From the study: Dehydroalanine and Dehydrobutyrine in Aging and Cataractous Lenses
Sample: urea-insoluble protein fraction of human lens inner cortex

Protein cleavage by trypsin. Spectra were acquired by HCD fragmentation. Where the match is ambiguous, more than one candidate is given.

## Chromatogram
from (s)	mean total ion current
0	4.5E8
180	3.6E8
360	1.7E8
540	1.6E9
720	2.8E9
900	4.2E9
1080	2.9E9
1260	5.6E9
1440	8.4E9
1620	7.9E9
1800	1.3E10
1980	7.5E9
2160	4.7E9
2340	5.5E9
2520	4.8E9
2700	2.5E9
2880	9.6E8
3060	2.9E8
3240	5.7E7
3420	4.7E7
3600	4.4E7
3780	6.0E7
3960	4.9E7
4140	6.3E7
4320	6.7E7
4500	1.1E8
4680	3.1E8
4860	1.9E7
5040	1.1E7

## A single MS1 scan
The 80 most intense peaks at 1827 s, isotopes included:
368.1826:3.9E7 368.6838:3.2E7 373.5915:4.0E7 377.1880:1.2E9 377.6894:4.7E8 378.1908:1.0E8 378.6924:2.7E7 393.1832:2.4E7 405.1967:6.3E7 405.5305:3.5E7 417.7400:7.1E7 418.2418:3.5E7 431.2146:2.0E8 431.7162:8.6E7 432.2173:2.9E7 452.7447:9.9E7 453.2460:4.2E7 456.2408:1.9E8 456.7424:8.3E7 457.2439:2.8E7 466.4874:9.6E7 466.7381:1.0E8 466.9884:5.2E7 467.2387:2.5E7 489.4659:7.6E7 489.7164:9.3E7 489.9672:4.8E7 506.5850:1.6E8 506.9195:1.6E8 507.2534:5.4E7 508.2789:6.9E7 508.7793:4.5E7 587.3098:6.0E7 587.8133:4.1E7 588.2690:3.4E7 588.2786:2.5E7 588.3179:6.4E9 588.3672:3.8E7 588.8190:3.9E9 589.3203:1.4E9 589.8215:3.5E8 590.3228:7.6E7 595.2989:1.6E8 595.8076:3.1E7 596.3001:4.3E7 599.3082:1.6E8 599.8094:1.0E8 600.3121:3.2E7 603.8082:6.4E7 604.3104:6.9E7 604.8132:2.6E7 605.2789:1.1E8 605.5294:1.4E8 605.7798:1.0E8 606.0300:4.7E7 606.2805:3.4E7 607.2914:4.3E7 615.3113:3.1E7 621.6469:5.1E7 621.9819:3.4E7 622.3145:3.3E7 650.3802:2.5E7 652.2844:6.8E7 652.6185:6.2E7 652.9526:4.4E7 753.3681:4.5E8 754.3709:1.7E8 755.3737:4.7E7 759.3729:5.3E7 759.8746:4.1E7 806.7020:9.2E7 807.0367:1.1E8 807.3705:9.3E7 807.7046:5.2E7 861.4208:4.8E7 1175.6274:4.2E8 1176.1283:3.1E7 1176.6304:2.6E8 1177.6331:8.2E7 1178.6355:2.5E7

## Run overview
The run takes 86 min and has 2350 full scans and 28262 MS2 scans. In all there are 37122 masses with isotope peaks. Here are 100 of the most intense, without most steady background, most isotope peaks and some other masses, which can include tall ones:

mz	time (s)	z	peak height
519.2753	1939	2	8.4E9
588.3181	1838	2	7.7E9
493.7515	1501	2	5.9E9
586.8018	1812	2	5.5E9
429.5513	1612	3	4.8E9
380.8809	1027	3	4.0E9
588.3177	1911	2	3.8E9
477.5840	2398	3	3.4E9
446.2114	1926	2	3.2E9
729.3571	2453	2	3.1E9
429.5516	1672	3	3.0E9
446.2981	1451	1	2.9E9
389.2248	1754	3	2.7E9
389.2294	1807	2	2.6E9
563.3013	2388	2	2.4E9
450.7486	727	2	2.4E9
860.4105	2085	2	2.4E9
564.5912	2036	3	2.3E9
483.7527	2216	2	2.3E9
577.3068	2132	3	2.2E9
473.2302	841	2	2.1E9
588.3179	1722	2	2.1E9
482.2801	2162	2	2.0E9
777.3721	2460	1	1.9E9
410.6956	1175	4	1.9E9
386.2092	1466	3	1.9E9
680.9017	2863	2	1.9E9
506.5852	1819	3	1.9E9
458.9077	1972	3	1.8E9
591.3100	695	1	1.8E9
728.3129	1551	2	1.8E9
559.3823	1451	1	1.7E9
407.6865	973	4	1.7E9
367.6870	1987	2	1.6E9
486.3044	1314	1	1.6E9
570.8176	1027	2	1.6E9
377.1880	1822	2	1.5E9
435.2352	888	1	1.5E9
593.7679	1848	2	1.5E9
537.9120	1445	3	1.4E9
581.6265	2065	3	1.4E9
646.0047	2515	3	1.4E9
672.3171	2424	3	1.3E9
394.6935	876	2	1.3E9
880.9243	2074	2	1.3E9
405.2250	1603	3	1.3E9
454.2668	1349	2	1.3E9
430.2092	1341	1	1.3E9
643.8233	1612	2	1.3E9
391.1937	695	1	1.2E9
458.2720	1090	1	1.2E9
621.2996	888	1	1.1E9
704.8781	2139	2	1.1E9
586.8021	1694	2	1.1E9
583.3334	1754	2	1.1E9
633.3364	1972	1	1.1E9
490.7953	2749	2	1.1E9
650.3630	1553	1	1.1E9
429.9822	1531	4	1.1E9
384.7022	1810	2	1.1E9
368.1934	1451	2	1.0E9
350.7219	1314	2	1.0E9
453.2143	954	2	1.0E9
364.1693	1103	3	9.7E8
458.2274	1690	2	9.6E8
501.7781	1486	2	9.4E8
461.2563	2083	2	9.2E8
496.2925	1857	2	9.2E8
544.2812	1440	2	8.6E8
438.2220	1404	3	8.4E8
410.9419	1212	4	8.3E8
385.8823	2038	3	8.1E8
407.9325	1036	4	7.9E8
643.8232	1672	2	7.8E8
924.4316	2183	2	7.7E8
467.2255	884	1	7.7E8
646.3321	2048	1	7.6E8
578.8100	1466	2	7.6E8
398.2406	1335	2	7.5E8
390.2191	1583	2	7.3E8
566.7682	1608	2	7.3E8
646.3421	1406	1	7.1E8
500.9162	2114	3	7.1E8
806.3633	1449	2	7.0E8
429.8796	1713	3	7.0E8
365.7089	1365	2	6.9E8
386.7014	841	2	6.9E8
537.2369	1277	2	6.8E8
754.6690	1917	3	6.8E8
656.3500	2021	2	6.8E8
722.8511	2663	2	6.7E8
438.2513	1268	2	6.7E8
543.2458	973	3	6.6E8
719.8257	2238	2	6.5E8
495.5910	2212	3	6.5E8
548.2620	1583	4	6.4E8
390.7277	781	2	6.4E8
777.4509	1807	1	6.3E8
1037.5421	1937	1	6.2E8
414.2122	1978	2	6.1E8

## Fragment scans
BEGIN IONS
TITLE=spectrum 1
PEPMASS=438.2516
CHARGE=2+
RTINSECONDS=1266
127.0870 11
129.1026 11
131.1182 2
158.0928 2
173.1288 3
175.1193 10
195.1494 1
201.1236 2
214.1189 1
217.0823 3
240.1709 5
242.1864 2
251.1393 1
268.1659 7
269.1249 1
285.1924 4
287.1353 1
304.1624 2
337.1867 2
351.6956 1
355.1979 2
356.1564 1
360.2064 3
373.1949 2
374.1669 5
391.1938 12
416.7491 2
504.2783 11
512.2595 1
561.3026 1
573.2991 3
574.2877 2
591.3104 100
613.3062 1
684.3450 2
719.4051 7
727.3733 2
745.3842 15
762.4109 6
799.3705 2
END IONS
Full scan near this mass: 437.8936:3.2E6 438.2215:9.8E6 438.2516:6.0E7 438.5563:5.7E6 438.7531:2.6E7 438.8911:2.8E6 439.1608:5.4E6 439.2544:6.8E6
Identified fragments: 175.1193 y1+ | 591.3104 y5+ | 719.4051 y6+ | 360.2064 y6++ | 285.1924 b3+ | 251.1393 b5++ | 158.0928 y1-NH3+ | 573.2991 y5-H2O+ | 574.2877 y5-NH3+ | 351.6956 y6-NH3++ | 268.1659 b3-NH3+ | 129.1026 a2+ | 173.1288 int(LS-CO) | 201.1236 int(LS) | 217.0823 int(TD)
Peptide call: GVKTDLSR
Est. probability: 0.95
From: Isoform 4 of Zinc finger protein 415 (ZNF415, Q09FC8-4)

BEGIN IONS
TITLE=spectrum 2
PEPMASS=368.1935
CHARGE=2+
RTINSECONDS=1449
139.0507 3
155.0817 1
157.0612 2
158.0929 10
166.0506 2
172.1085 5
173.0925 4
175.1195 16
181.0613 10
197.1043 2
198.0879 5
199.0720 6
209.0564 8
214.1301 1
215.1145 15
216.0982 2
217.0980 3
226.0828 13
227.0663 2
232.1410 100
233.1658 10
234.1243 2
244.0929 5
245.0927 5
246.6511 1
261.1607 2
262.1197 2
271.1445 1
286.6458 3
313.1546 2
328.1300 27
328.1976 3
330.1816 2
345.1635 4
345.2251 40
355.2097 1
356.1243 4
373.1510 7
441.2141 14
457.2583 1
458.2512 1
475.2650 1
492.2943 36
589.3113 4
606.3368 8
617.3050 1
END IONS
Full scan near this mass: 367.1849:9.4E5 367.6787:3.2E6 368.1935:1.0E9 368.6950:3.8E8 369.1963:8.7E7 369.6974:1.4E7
Identified fragments: 175.1195 y1+ | 232.1410 y2+ | 345.2251 y3+ | 492.2943 y4+ | 246.6511 y4++ | 244.0929 b3+ | 158.0929 y1-NH3+ | 214.1301 y2-H2O+ | 215.1145 y2-NH3+ | 328.1976 y3-NH3+ | 475.2650 y4-NH3+ | 589.3113 y5-H2O+ | 226.0828 b3-H2O+ | 373.1510 b4-H2O+ | 216.0982 a3+ | 233.1658 int(FI-CO) | 261.1607 int(FI)
Peptide call: GADFIGR
Est. probability: 0.95
From: Adhesion G protein-coupled receptor L2 (ADGRL2, O95490)

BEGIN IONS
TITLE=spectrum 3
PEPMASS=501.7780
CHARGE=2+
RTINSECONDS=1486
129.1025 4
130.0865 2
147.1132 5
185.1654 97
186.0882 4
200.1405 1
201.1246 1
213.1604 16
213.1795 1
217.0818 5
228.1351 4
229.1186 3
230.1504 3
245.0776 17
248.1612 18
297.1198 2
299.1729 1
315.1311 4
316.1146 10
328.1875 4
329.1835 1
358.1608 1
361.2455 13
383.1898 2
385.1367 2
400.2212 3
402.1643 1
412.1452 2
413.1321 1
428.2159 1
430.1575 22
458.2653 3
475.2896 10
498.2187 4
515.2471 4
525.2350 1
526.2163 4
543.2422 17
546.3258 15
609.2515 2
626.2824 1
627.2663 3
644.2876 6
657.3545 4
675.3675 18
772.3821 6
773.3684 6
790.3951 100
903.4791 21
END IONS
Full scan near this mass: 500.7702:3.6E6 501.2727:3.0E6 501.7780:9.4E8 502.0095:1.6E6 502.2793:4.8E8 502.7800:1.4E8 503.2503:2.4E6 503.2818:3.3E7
Identified fragments: 147.1132 y1+ | 248.1612 y2+ | 361.2455 y3+ | 475.2896 y4+ | 546.3258 y5+ | 675.3675 y6+ | 790.3951 y7+ | 903.4791 y8+ | 213.1604 b2+ | 328.1875 b3+ | 129.1025 y1-H2O+ | 130.0865 y1-NH3+ | 230.1504 y2-H2O+ | 458.2653 y4-NH3+ | 657.3545 y6-H2O+ | 329.1835 y6-H2O++ | 772.3821 y7-H2O+ | 773.3684 y7-NH3+ | 185.1654 a2+ | 186.0882 int(AN) | 200.1405 int(NL-CO) | 201.1246 int(ID-CO) | 217.0818 int(DE-CO) | 228.1351 int(NL) | 229.1186 int(ID) | 245.0776 int(DE) | 297.1198 int(EAN-H2O) | 299.1729 int(ANL) | 315.1311 int(EAN) | 316.1146 int(DEA) | 358.1608 int(IDE) | 400.2212 int(ANLT) | 428.2159 int(EANL) | 430.1575 int(DEAN)
Peptide call: VIDEANLTK
Est. probability: 0.99
From: Phakinin (BFSP2, Q13515)

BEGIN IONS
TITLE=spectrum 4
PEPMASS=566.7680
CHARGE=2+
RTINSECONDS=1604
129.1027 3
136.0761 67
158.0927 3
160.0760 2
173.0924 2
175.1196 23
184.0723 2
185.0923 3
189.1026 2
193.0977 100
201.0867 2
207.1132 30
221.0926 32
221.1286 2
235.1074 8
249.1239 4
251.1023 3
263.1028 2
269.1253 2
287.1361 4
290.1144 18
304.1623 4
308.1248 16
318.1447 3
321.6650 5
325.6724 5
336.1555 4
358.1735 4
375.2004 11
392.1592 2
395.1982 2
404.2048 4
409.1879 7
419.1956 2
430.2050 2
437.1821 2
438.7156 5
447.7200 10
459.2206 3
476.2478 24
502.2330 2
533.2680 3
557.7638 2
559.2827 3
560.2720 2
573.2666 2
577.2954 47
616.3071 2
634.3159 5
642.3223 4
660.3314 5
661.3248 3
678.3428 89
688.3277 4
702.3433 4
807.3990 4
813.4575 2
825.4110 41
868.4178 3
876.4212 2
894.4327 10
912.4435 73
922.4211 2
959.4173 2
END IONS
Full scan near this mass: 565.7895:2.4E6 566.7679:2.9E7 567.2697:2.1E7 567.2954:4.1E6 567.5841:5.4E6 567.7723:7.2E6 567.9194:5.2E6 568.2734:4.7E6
Identified fragments: 175.1196 y1+ | 304.1623 y2+ | 375.2004 y3+ | 476.2478 y4+ | 577.2954 y5+ | 678.3428 y6+ | 825.4110 y7+ | 912.4435 y8+ | 221.0926 b2+ | 308.1248 b3+ | 158.0927 y1-NH3+ | 287.1361 y2-NH3+ | 358.1735 y3-NH3+ | 459.2206 y4-NH3+ | 559.2827 y5-H2O+ | 560.2720 y5-NH3+ | 660.3314 y6-H2O+ | 807.3990 y7-H2O+ | 404.2048 y7-H2O++ | 894.4327 y8-H2O+ | 447.7200 y8-H2O++ | 290.1144 b3-H2O+ | 437.1821 b4-H2O+ | 193.0977 a2+ | 557.7638 precursor-H2O++ | 173.0924 int(TA) | 201.0867 int(AE) | 207.1132 int(SF-CO) | 221.1286 int(FT-CO) | 235.1074 int(SF) | 249.1239 int(FT) | 251.1023 int(YS) | 318.1447 int(SFT-H2O) | 336.1555 int(SFT) | 136.0761 Y immonium
Peptide call: GYSFTTTAER
Est. probability: 0.99
From: Actin, cytoplasmic 2 (ACTG1, P63261) (or a close relative)

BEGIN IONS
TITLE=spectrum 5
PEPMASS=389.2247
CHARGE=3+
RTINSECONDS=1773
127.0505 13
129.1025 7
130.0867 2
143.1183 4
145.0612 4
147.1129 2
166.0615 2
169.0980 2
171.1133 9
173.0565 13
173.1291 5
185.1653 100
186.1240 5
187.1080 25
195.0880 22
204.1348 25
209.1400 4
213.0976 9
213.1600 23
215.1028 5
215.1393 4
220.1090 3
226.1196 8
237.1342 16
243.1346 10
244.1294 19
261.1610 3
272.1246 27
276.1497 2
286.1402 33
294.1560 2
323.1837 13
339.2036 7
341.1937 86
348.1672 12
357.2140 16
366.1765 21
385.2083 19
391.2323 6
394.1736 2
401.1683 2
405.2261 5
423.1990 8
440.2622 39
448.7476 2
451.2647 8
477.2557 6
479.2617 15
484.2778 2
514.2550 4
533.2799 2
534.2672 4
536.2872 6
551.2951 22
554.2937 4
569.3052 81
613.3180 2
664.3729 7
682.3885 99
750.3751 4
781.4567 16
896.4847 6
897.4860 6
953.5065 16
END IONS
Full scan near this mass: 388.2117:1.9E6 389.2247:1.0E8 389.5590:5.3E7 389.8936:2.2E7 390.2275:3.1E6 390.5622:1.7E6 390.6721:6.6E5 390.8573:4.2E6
Identified fragments: 147.1129 y1+ | 204.1348 y2+ | 341.1937 y3+ | 440.2622 y4+ | 569.3052 y5+ | 682.3885 y6+ | 781.4567 y7+ | 391.2323 y7++ | 896.4847 y8+ | 448.7476 y8++ | 953.5065 y9+ | 477.2557 y9++ | 213.1600 b2+ | 385.2083 b4+ | 484.2778 b5+ | 129.1025 y1-H2O+ | 130.0867 y1-NH3+ | 186.1240 y2-H2O+ | 187.1080 y2-NH3+ | 323.1837 y3-H2O+ | 551.2951 y5-H2O+ | 276.1497 y5-H2O++ | 664.3729 y6-H2O+ | 185.1653 a2+ | 357.2140 a4+ | 143.1183 int(LG-CO) | 145.0612 int(GD-CO) | 171.1133 int(LG) | 173.0565 int(GD) | 195.0880 int(HG) | 209.1400 int(VH-CO) | 215.1028 int(DV) | 215.1393 int(IE-CO) | 237.1342 int(VH) | 243.1346 int(IE) | 272.1246 int(GDV) | 286.1402 int(LGD) | 294.1560 int(VHG) | 348.1672 int(EVH-H2O) | 366.1765 int(EVH) | 423.1990 int(EVHG) | 479.2617 int(IEVH) | 897.4860 y8+ isotope
Peptide call: VLGDVIEVHGK
Est. probability: 0.99
From: Alpha-crystallin B chain (CRYAB, P02511)

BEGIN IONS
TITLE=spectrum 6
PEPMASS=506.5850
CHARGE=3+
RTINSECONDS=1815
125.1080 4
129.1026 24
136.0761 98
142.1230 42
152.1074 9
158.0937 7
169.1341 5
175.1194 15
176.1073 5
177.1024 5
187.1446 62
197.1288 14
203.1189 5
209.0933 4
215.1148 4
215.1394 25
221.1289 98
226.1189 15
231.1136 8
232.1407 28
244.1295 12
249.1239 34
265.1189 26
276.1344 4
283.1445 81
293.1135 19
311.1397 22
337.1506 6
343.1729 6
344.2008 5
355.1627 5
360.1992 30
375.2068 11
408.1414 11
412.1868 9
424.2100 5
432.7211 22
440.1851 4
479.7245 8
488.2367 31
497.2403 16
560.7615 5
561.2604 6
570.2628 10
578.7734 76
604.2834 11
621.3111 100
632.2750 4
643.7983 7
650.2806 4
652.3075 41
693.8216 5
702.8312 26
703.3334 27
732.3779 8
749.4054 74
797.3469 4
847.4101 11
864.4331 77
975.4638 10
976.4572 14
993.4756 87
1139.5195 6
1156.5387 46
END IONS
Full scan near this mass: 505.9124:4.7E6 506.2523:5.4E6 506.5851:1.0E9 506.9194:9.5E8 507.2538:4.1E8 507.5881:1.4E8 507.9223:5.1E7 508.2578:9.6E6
Identified fragments: 175.1194 y1+ | 232.1407 y2+ | 360.1992 y3+ | 621.3111 y5+ | 749.4054 y6+ | 375.2068 y6++ | 864.4331 y7+ | 432.7211 y7++ | 993.4756 y8+ | 497.2403 y8++ | 1156.5387 y9+ | 578.7734 y9++ | 652.3075 y10++ | 702.8312 y11++ | 215.1394 b2+ | 158.0937 y1-NH3+ | 215.1148 y2-NH3+ | 343.1729 y3-NH3+ | 604.2834 y5-NH3+ | 732.3779 y6-NH3+ | 847.4101 y7-NH3+ | 424.2100 y7-NH3++ | 975.4638 y8-H2O+ | 976.4572 y8-NH3+ | 488.2367 y8-H2O++ | 1139.5195 y9-NH3+ | 570.2628 y9-NH3++ | 693.8216 y11-H2O++ | 197.1288 b2-H2O+ | 344.2008 b3-H2O+ | 187.1446 a2+ | 221.1289 int(TF-CO) | 231.1136 int(TF-H2O) | 244.1295 int(DK) | 249.1239 int(TF) | 265.1189 int(YE-CO) | 276.1344 int(FQ) | 283.1445 int(FY-CO) | 293.1135 int(YE) | 311.1397 int(FY) | 408.1414 int(YED) | 412.1868 int(TFY) | 440.1851 int(FYE) | 136.0761 Y immonium | 703.3334 y11++ isotope
Peptide call: ITFYEDKNFQGR
Est. probability: 0.99
From: Gamma-crystallin S (CRYGS, P22914)

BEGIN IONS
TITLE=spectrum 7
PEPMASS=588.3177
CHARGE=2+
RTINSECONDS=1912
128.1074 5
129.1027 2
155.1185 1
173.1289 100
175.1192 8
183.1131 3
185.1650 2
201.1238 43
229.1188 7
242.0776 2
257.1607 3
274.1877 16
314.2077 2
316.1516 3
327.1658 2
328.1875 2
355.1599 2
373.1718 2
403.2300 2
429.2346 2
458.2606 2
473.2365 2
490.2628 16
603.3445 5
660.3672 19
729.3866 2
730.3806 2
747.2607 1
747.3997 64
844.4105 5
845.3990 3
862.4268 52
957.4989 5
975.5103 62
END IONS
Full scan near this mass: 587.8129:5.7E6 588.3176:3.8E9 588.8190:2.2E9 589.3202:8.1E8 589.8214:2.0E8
Identified fragments: 175.1192 y1+ | 274.1877 y2+ | 403.2300 y3+ | 490.2628 y4+ | 603.3445 y5+ | 660.3672 y6+ | 747.3997 y7+ | 862.4268 y8+ | 975.5103 y9+ | 201.1238 b2+ | 314.2077 b3+ | 429.2346 b4+ | 257.1607 y2-NH3+ | 473.2365 y4-NH3+ | 729.3866 y7-H2O+ | 730.3806 y7-NH3+ | 844.4105 y8-H2O+ | 845.3990 y8-NH3+ | 957.4989 y9-H2O+ | 183.1131 b2-H2O+ | 173.1289 a2+ | 229.1188 int(LD) | 316.1516 int(LDS) | 328.1875 int(VLD) | 373.1718 int(LDSG)
Peptide call: TVLDSGISEVR
Est. probability: 0.99
From: Alpha-crystallin A chain (CRYAA, P02489)

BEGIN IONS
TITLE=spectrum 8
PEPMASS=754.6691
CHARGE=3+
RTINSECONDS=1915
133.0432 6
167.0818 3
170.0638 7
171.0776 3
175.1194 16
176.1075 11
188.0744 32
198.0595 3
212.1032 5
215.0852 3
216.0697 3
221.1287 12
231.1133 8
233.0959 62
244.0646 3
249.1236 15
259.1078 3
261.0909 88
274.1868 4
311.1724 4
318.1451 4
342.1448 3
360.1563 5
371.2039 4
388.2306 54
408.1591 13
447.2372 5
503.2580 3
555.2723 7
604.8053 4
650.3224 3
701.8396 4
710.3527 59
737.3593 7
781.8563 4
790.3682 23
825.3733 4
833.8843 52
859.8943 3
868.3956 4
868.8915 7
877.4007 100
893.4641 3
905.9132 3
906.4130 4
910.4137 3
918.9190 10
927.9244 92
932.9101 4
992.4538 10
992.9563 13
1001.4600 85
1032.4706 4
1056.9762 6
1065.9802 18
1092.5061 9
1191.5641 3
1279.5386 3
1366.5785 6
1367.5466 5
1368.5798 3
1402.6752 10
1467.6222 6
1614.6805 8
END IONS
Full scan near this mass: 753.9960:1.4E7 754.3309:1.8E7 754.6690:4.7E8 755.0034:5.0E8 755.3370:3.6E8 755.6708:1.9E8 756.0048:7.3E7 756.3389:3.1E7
Identified fragments: 175.1194 y1+ | 274.1868 y2+ | 388.2306 y3+ | 503.2580 y4+ | 650.3224 y5+ | 737.3593 y6+ | 893.4641 y7+ | 447.2372 y7++ | 555.2723 y9++ | 604.8053 y10++ | 710.3527 y12++ | 790.3682 y13++ | 833.8843 y14++ | 877.4007 y15++ | 927.9244 y16++ | 1001.4600 y17++ | 1065.9802 y18++ | 261.0909 b2+ | 408.1591 b3+ | 371.2039 y3-NH3+ | 1092.5061 y9-NH3+ | 1402.6752 y12-NH3+ | 701.8396 y12-NH3++ | 781.8563 y13-NH3++ | 825.3733 y14-NH3++ | 868.3956 y15-H2O++ | 868.8915 y15-NH3++ | 918.9190 y16-H2O++ | 992.4538 y17-H2O++ | 1056.9762 y18-H2O++ | 233.0959 a2+ | 212.1032 int(PN) | 221.1287 int(FT-CO) | 231.1133 int(FT-H2O) | 249.1236 int(FT) | 311.1724 int(PNV) | 133.0432 C(cam) immonium | 992.9563 y17-H2O++ isotope
Peptide call: MEFTSSC[Carbamidomethyl]PNVSERSFDNVR
Est. probability: 0.99
From: Beta-crystallin A3 (CRYBA1, P05813)

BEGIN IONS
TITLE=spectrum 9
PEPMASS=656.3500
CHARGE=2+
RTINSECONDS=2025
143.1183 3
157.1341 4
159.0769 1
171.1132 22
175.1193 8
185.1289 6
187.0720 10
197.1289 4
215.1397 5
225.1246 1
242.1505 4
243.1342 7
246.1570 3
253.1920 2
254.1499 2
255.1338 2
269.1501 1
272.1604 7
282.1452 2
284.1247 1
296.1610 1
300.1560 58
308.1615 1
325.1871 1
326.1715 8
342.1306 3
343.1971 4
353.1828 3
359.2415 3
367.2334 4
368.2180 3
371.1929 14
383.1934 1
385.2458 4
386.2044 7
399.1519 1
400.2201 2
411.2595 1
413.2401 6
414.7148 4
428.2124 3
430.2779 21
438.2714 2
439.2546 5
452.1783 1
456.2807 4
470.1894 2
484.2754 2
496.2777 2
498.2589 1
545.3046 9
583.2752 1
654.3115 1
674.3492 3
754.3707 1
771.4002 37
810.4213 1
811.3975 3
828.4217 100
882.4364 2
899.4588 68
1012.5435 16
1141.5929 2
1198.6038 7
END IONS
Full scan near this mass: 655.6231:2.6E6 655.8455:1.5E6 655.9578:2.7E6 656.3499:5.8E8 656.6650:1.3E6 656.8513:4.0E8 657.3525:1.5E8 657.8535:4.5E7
Identified fragments: 175.1193 y1+ | 246.1570 y2+ | 359.2415 y3+ | 430.2779 y4+ | 545.3046 y5+ | 674.3492 y6+ | 771.4002 y7+ | 386.2044 y7++ | 828.4217 y8+ | 414.7148 y8++ | 899.4588 y9+ | 1012.5435 y10+ | 1141.5929 y11+ | 1198.6038 y12+ | 171.1132 b2+ | 300.1560 b3+ | 413.2401 b4+ | 484.2754 b5+ | 754.3707 y7-NH3+ | 811.3975 y8-NH3+ | 498.2589 y10-NH3++ | 282.1452 b3-H2O+ | 143.1183 a2+ | 272.1604 a3+ | 385.2458 a4+ | 456.2807 a5+ | 157.1341 int(LA-CO) | 159.0769 int(GE-CO) | 185.1289 int(LA) | 187.0720 int(GE) | 215.1397 int(EL-CO) | 225.1246 int(EL-H2O) | 242.1505 int(LAG) | 243.1342 int(EL) | 284.1247 int(GPE) | 342.1306 int(PED) | 371.1929 int(GELA) | 399.1519 int(GPED)
Peptide call: LGELAGPEDALAR
Est. probability: 0.99
From: Filensin (BFSP1, Q12934)

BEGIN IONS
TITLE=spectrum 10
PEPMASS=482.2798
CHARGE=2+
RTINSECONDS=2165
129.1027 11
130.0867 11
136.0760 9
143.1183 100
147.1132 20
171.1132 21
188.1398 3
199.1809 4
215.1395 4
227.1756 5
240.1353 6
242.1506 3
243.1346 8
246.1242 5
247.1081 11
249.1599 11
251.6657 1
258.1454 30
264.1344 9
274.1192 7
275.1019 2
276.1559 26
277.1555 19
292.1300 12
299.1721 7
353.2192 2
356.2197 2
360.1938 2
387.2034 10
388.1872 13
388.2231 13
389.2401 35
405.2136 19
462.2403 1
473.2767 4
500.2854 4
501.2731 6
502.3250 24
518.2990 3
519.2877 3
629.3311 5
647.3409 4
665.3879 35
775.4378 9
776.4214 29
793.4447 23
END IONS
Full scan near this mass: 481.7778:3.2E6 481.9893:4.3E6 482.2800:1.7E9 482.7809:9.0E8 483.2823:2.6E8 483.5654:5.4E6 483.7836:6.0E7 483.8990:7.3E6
Identified fragments: 147.1132 y1+ | 276.1559 y2+ | 389.2401 y3+ | 502.3250 y4+ | 251.6657 y4++ | 665.3879 y5+ | 793.4447 y6+ | 171.1132 b2+ | 299.1721 b3+ | 462.2403 b4+ | 129.1027 y1-H2O+ | 130.0867 y1-NH3+ | 258.1454 y2-H2O+ | 775.4378 y6-H2O+ | 776.4214 y6-NH3+ | 388.2231 y6-H2O++ | 143.1183 a2+ | 473.2767 precursor-H2O++ | 199.1809 int(LL-CO) | 215.1395 int(LE-CO) | 227.1756 int(LL) | 242.1506 int(LQ) | 243.1346 int(LE) | 249.1599 int(YL-CO) | 264.1344 int(QY-CO) | 277.1555 int(YL) | 292.1300 int(QY) | 356.2197 int(LLE) | 405.2136 int(LQY) | 518.2990 int(LQYL) | 136.0760 Y immonium
Peptide call: GLQYLLEK
Est. probability: 0.99
From: Beta-crystallin B2 (CRYBB2, P43320)

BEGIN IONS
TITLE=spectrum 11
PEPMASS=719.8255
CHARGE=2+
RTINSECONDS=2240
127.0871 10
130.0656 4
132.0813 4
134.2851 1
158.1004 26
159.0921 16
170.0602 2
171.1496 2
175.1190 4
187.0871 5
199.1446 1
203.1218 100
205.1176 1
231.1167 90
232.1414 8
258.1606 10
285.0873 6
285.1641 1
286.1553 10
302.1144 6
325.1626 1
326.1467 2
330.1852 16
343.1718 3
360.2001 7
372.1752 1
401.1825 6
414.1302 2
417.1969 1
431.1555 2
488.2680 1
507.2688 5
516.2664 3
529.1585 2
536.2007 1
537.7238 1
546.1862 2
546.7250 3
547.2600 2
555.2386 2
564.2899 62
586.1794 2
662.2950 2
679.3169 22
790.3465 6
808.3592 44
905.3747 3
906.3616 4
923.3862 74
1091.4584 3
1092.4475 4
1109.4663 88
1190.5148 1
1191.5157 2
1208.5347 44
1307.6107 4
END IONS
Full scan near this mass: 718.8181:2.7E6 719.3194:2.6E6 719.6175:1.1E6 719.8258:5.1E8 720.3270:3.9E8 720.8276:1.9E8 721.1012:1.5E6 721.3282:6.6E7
Identified fragments: 175.1190 y1+ | 232.1414 y2+ | 360.2001 y3+ | 507.2688 y4+ | 564.2899 y5+ | 679.3169 y6+ | 808.3592 y7+ | 923.3862 y8+ | 1109.4663 y9+ | 555.2386 y9++ | 1208.5347 y10+ | 1307.6107 y11+ | 231.1167 b2+ | 330.1852 b3+ | 516.2664 b4+ | 343.1718 y3-NH3+ | 547.2600 y5-NH3+ | 662.2950 y6-NH3+ | 790.3465 y7-H2O+ | 905.3747 y8-H2O+ | 906.3616 y8-NH3+ | 1091.4584 y9-H2O+ | 1092.4475 y9-NH3+ | 546.7250 y9-NH3++ | 1190.5148 y10-H2O+ | 1191.5157 y10-NH3+ | 203.1218 a2+ | 488.2680 a4+ | 171.1496 int(VV-CO) | 199.1446 int(VV) | 258.1606 int(VW-CO) | 286.1553 int(VW) | 302.1144 int(WD) | 401.1825 int(VWD) | 431.1555 int(WDE) | 546.1862 int(WDED) | 159.0921 W immonium
Peptide call: MVVWDEDGFQGR
Est. probability: 0.99
From: Beta-crystallin A4 (CRYBA4, P53673)

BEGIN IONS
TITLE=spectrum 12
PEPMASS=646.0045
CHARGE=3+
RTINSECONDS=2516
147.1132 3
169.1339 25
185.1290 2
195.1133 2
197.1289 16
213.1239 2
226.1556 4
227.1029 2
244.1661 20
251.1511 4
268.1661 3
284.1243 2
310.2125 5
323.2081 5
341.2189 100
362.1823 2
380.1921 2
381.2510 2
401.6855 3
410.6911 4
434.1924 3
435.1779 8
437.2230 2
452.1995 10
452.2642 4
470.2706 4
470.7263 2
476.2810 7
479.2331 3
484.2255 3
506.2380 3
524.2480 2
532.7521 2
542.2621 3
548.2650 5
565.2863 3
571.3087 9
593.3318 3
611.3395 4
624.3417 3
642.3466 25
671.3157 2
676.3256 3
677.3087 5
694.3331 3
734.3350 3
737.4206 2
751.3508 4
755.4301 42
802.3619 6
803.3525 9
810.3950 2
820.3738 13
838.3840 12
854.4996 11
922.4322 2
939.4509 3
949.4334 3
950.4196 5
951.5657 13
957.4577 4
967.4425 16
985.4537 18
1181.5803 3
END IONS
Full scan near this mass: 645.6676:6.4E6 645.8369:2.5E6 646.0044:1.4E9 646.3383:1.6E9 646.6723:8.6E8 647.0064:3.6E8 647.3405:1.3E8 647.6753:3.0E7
Identified fragments: 147.1132 y1+ | 244.1661 y2+ | 341.2189 y3+ | 571.3087 y5+ | 642.3466 y6+ | 755.4301 y7+ | 854.4996 y8+ | 476.2810 y9++ | 593.3318 y11++ | 452.1995 b3+ | 565.2863 b4+ | 694.3331 b5+ | 751.3508 b6+ | 838.3840 b7+ | 985.4537 b8+ | 1181.5803 b10+ | 226.1556 y2-H2O+ | 323.2081 y3-H2O+ | 624.3417 y6-H2O+ | 737.4206 y7-H2O+ | 434.1924 b3-H2O+ | 435.1779 b3-NH3+ | 548.2650 b4-NH3+ | 676.3256 b5-H2O+ | 677.3087 b5-NH3+ | 734.3350 b6-NH3+ | 820.3738 b7-H2O+ | 410.6911 b7-H2O++ | 967.4425 b8-H2O+ | 484.2255 b8-H2O++ | 532.7521 b9-H2O++ | 810.3950 a7+ | 957.4577 a8+ | 169.1339 int(PV-CO) | 185.1290 int(LA) | 195.1133 int(PP) | 197.1289 int(PV) | 227.1029 int(EP) | 251.1511 int(HL) | 310.2125 int(PVL) | 362.1823 int(HLE-H2O) | 380.1921 int(HLE) | 381.2510 int(PVLA) | 611.3395 int(PVLATE)
Peptide call: QWHLEGSFPVLATEPPK
Est. probability: 0.99
From: Beta-crystallin B1 (CRYBB1, P53674)

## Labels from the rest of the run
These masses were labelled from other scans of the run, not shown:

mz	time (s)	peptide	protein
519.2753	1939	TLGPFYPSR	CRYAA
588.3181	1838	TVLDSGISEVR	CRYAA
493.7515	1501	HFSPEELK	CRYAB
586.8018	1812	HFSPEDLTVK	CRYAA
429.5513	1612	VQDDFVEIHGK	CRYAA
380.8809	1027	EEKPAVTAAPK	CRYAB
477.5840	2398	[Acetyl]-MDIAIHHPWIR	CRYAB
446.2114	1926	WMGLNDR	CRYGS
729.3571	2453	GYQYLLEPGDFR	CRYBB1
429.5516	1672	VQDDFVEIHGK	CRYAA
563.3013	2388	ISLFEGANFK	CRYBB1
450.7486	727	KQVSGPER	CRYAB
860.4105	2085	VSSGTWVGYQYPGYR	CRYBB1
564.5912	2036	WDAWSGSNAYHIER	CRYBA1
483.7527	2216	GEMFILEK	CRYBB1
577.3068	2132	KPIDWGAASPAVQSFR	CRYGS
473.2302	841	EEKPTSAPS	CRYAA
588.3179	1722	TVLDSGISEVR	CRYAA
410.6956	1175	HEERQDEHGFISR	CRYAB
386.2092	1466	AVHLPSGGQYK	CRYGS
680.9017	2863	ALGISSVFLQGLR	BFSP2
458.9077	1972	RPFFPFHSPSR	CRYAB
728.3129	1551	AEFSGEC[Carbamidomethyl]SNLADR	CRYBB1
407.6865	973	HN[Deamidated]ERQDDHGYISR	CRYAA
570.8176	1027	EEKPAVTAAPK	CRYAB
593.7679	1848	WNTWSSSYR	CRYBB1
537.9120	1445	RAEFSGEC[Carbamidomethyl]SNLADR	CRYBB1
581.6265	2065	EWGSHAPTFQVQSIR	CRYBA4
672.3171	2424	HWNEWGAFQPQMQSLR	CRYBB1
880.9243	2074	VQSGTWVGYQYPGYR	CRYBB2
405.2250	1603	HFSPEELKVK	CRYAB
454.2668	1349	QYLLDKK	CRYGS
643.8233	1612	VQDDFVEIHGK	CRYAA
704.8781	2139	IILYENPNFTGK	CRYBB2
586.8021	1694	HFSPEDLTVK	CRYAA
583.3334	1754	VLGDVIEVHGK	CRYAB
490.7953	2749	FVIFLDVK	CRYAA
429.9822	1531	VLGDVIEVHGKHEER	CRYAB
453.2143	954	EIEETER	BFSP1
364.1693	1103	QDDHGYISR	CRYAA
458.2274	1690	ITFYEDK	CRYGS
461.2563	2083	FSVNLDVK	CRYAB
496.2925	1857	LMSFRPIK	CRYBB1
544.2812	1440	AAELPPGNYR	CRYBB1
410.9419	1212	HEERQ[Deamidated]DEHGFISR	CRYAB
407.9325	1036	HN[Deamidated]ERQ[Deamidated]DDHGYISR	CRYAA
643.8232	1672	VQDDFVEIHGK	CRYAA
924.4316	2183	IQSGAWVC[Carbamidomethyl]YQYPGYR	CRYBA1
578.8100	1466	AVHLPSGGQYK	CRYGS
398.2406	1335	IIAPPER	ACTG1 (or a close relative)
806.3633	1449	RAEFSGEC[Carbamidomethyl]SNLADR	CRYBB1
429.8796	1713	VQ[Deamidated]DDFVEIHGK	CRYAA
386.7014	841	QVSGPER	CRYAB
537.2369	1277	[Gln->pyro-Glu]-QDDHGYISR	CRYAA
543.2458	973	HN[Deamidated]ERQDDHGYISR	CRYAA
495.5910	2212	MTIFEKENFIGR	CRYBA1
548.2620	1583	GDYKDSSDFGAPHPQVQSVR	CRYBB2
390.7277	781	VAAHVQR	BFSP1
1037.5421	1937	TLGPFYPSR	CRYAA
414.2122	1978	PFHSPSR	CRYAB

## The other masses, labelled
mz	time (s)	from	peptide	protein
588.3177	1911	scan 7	TVLDSGISEVR	CRYAA
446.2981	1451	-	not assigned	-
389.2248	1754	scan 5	VLGDVIEVHGK	CRYAB
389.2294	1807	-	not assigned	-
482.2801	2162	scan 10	GLQYLLEK	CRYBB2
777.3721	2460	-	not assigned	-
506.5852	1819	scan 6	ITFYEDKNFQGR	CRYGS
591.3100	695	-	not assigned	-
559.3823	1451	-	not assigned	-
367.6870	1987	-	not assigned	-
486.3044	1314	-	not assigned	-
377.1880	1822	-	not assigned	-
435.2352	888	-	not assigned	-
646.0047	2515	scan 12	QWHLEGSFPVLATEPPK	CRYBB1
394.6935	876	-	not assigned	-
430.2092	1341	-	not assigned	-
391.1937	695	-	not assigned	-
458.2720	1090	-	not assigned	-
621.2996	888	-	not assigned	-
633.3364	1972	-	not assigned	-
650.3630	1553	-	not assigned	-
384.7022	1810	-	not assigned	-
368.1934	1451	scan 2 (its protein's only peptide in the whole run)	GADFIGR	ADGRL2 (rests on one peptide)
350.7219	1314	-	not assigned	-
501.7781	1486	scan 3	VIDEANLTK	BFSP2
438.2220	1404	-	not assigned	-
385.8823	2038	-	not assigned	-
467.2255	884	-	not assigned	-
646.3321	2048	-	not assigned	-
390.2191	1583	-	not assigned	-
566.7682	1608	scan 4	GYSFTTTAER	ACTG1 (or a close relative)
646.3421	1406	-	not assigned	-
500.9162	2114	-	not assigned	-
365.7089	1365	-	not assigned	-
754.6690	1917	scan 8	MEFTSSC[Carbamidomethyl]PNVSERSFDNVR	CRYBA1
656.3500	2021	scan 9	LGELAGPEDALAR	BFSP1
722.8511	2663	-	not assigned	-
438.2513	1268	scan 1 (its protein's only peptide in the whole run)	GVKTDLSR	ZNF415 (rests on one peptide)
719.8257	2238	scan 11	MVVWDEDGFQGR	CRYBA4
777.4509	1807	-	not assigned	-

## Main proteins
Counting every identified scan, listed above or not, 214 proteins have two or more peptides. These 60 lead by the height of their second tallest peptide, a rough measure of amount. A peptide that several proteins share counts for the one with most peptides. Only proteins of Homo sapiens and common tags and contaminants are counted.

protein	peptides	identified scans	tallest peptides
Alpha-crystallin A chain (CRYAA, P02489)	80	1270	8.4E9 7.7E9 5.5E9
Alpha-crystallin B chain (CRYAB, P02511)	90	1118	5.9E9 4.0E9 3.4E9
Beta-crystallin B1 (CRYBB1, P53674)	79	823	3.1E9 2.6E9 2.4E9
Gamma-crystallin S (CRYGS, P22914)	38	296	3.2E9 2.2E9 1.9E9
Beta-crystallin A3 (CRYBA1, P05813)	38	401	2.3E9 2.1E9 1.8E9
Beta-crystallin B2 (CRYBB2, P43320)	44	211	2.0E9 1.3E9 1.1E9
Phakinin (BFSP2, Q13515)	59	268	1.9E9 9.4E8 5.0E8
Actin, cytoplasmic 2 (ACTG1, P63261) (or a close relative)	25	75	7.5E8 7.3E8 3.2E8
Filensin (BFSP1, Q12934)	60	271	1.0E9 6.8E8 6.4E8
Beta-crystallin A4 (CRYBA4, P53673)	25	214	1.4E9 6.5E8 5.0E8
Aldehyde dehydrogenase 1A1 (ALDH1A1, P00352)	49	195	5.4E8 5.3E8 4.1E8
Gamma-crystallin C (CRYGC, P07315)	19	86	5.1E8 4.8E8 4.5E8
Gamma-crystallin D (CRYGD, P07320)	18	85	5.0E8 4.6E8 2.7E8
Gap junction alpha-3 protein (GJA3, Q9Y6H8)	15	63	4.4E8 3.2E8 3.0E8
Lens fiber major intrinsic protein (MIP, P30301)	9	45	3.9E8 2.7E8 1.8E8
Lactase-like protein (LCTL, Q6UWM7)	27	98	2.3E8 2.3E8 1.9E8
Ras-related C3 botulinum toxin substrate 1 (RAC1, P63000)	10	39	2.4E8 2.3E8 1.9E8
Lens fiber membrane intrinsic protein (LIM2, P55344)	4	29	5.7E8 2.3E8 3.5E7
Caveolin-1 (CAV1, Q03135)	5	25	2.4E8 1.8E8 5.6E7
Carbonic anhydrase 14 (CA14, Q9ULX7)	9	31	1.9E8 1.7E8 1.5E8
Keratin, type II cytoskeletal 1 (KRT1, P04264), a common contaminant	42	95	1.7E8 1.5E8 1.4E8
Sorbitol dehydrogenase (SORD, Q00796)	24	65	2.0E8 1.5E8 1.4E8
Phosphoglycerate kinase 1 (PGK1, P00558)	23	54	2.1E8 1.5E8 1.1E8
Lengsin (LGSN, Q5TDP6)	11	29	2.0E8 1.5E8 1.3E8
Gap junction alpha-8 protein (GJA8, P48165)	15	34	2.2E8 1.4E8 6.1E7
Keratin, type I cytoskeletal 9 (KRT9, P35527), a common contaminant	25	52	1.4E8 1.3E8 1.2E8
Glutathione synthetase (GSS, P48637)	30	69	1.5E8 1.2E8 9.5E7
Carbonyl reductase [NADPH] 1 (CBR1, P16152)	18	61	2.2E8 1.2E8 1.0E8
Fructose-bisphosphate aldolase A (ALDOA, P04075)	25	46	3.4E8 1.2E8 9.8E7
Glyceraldehyde-3-phosphate dehydrogenase (GAPDH, P04406)	22	71	1.1E8 1.0E8 8.1E7
L-lactate dehydrogenase A chain (LDHA, P00338)	10	19	8.2E7 6.5E7 4.3E7
Limbic system-associated membrane protein (LSAMP, Q13449)	10	14	1.5E8 6.3E7 1.5E7
Gamma-crystallin B (CRYGB, P07316)	5	13	9.3E7 5.7E7 4.9E7
Ubiquitin carboxyl-terminal hydrolase isozyme L1 (UCHL1, P09936)	5	12	1.2E8 5.7E7 4.5E7
Transketolase (TKT, P29401)	23	43	1.1E8 5.6E7 4.4E7
Carbonic anhydrase 4 (CA4, P22748)	7	14	8.5E7 5.6E7 3.4E7
Heat shock protein beta-1 (HSPB1, P04792)	4	14	6.9E7 5.3E7 1.6E7
Transforming protein RhoA (RHOA, P61586)	8	16	5.4E7 5.1E7 2.8E7
Rab GDP dissociation inhibitor alpha (GDI1, P31150)	12	35	9.2E7 4.8E7 3.5E7
4-hydroxyphenylpyruvate dioxygenase (HPD, P32754)	13	14	7.4E7 4.7E7 3.8E7
Spectrin alpha chain, non-erythrocytic 1 (SPTAN1, Q13813)	40	55	5.3E7 4.6E7 3.8E7
Beta-crystallin B3 (CRYBB3, P26998)	11	22	5.8E7 4.5E7 3.7E7
NADP-dependent malic enzyme (ME1, P48163)	14	21	7.5E7 4.5E7 3.2E7
Peroxiredoxin-6 (PRDX6, P30041)	10	21	6.7E7 4.5E7 3.9E7
Protein 4.1 (EPB41, P11171)	13	14	6.0E7 4.5E7 4.2E7
Aldo-keto reductase family 1 member B1 (AKR1B1, P15121)	15	28	7.4E7 4.4E7 3.7E7
Isoform 3 of Nucleoside diphosphate kinase B (NME2, P22392-2) (or a close relative)	8	15	5.3E7 4.4E7 1.9E7
14-3-3 protein zeta/delta (YWHAZ, P63104)	12	21	6.5E7 4.3E7 2.3E7
Keratin, type I cytoskeletal 10 (KRT10, P13645), a common contaminant	16	24	5.6E7 4.1E7 4.1E7
Pyruvate kinase PKM (PKM, P14618)	21	49	1.6E8 4.0E7 3.5E7
Glycogen phosphorylase, brain form (PYGB, P11216)	19	32	4.3E7 4.0E7 3.1E7
Ras-related protein Rab-6A (RAB6A, P20340)	8	10	5.3E7 4.0E7 3.0E7
Phospholipid hydroperoxide glutathione peroxidase GPX4 (GPX4, P36969)	8	10	4.1E7 3.9E7 2.9E7
Brain acid soluble protein 1 (BASP1, P80723)	18	58	8.7E7 3.6E7 2.8E7
Tubulin alpha-1A chain (TUBA1A, Q71U36) (or a close relative)	11	28	5.5E7 3.6E7 3.4E7
Clusterin (CLU, P10909)	8	13	9.5E7 3.6E7 1.3E7
Coactosin-like protein (COTL1, Q14019)	9	23	4.3E7 3.5E7 1.6E7
Fatty acid-binding protein 5 (FABP5, Q01469)	9	18	4.1E7 3.5E7 2.1E7
Parkinson disease protein 7 (PARK7, Q99497)	6	8	4.1E7 3.4E7 2.0E7
Collagen alpha-1(IV) chain (COL4A1, P02462)	7	14	3.7E7 3.3E7 2.5E7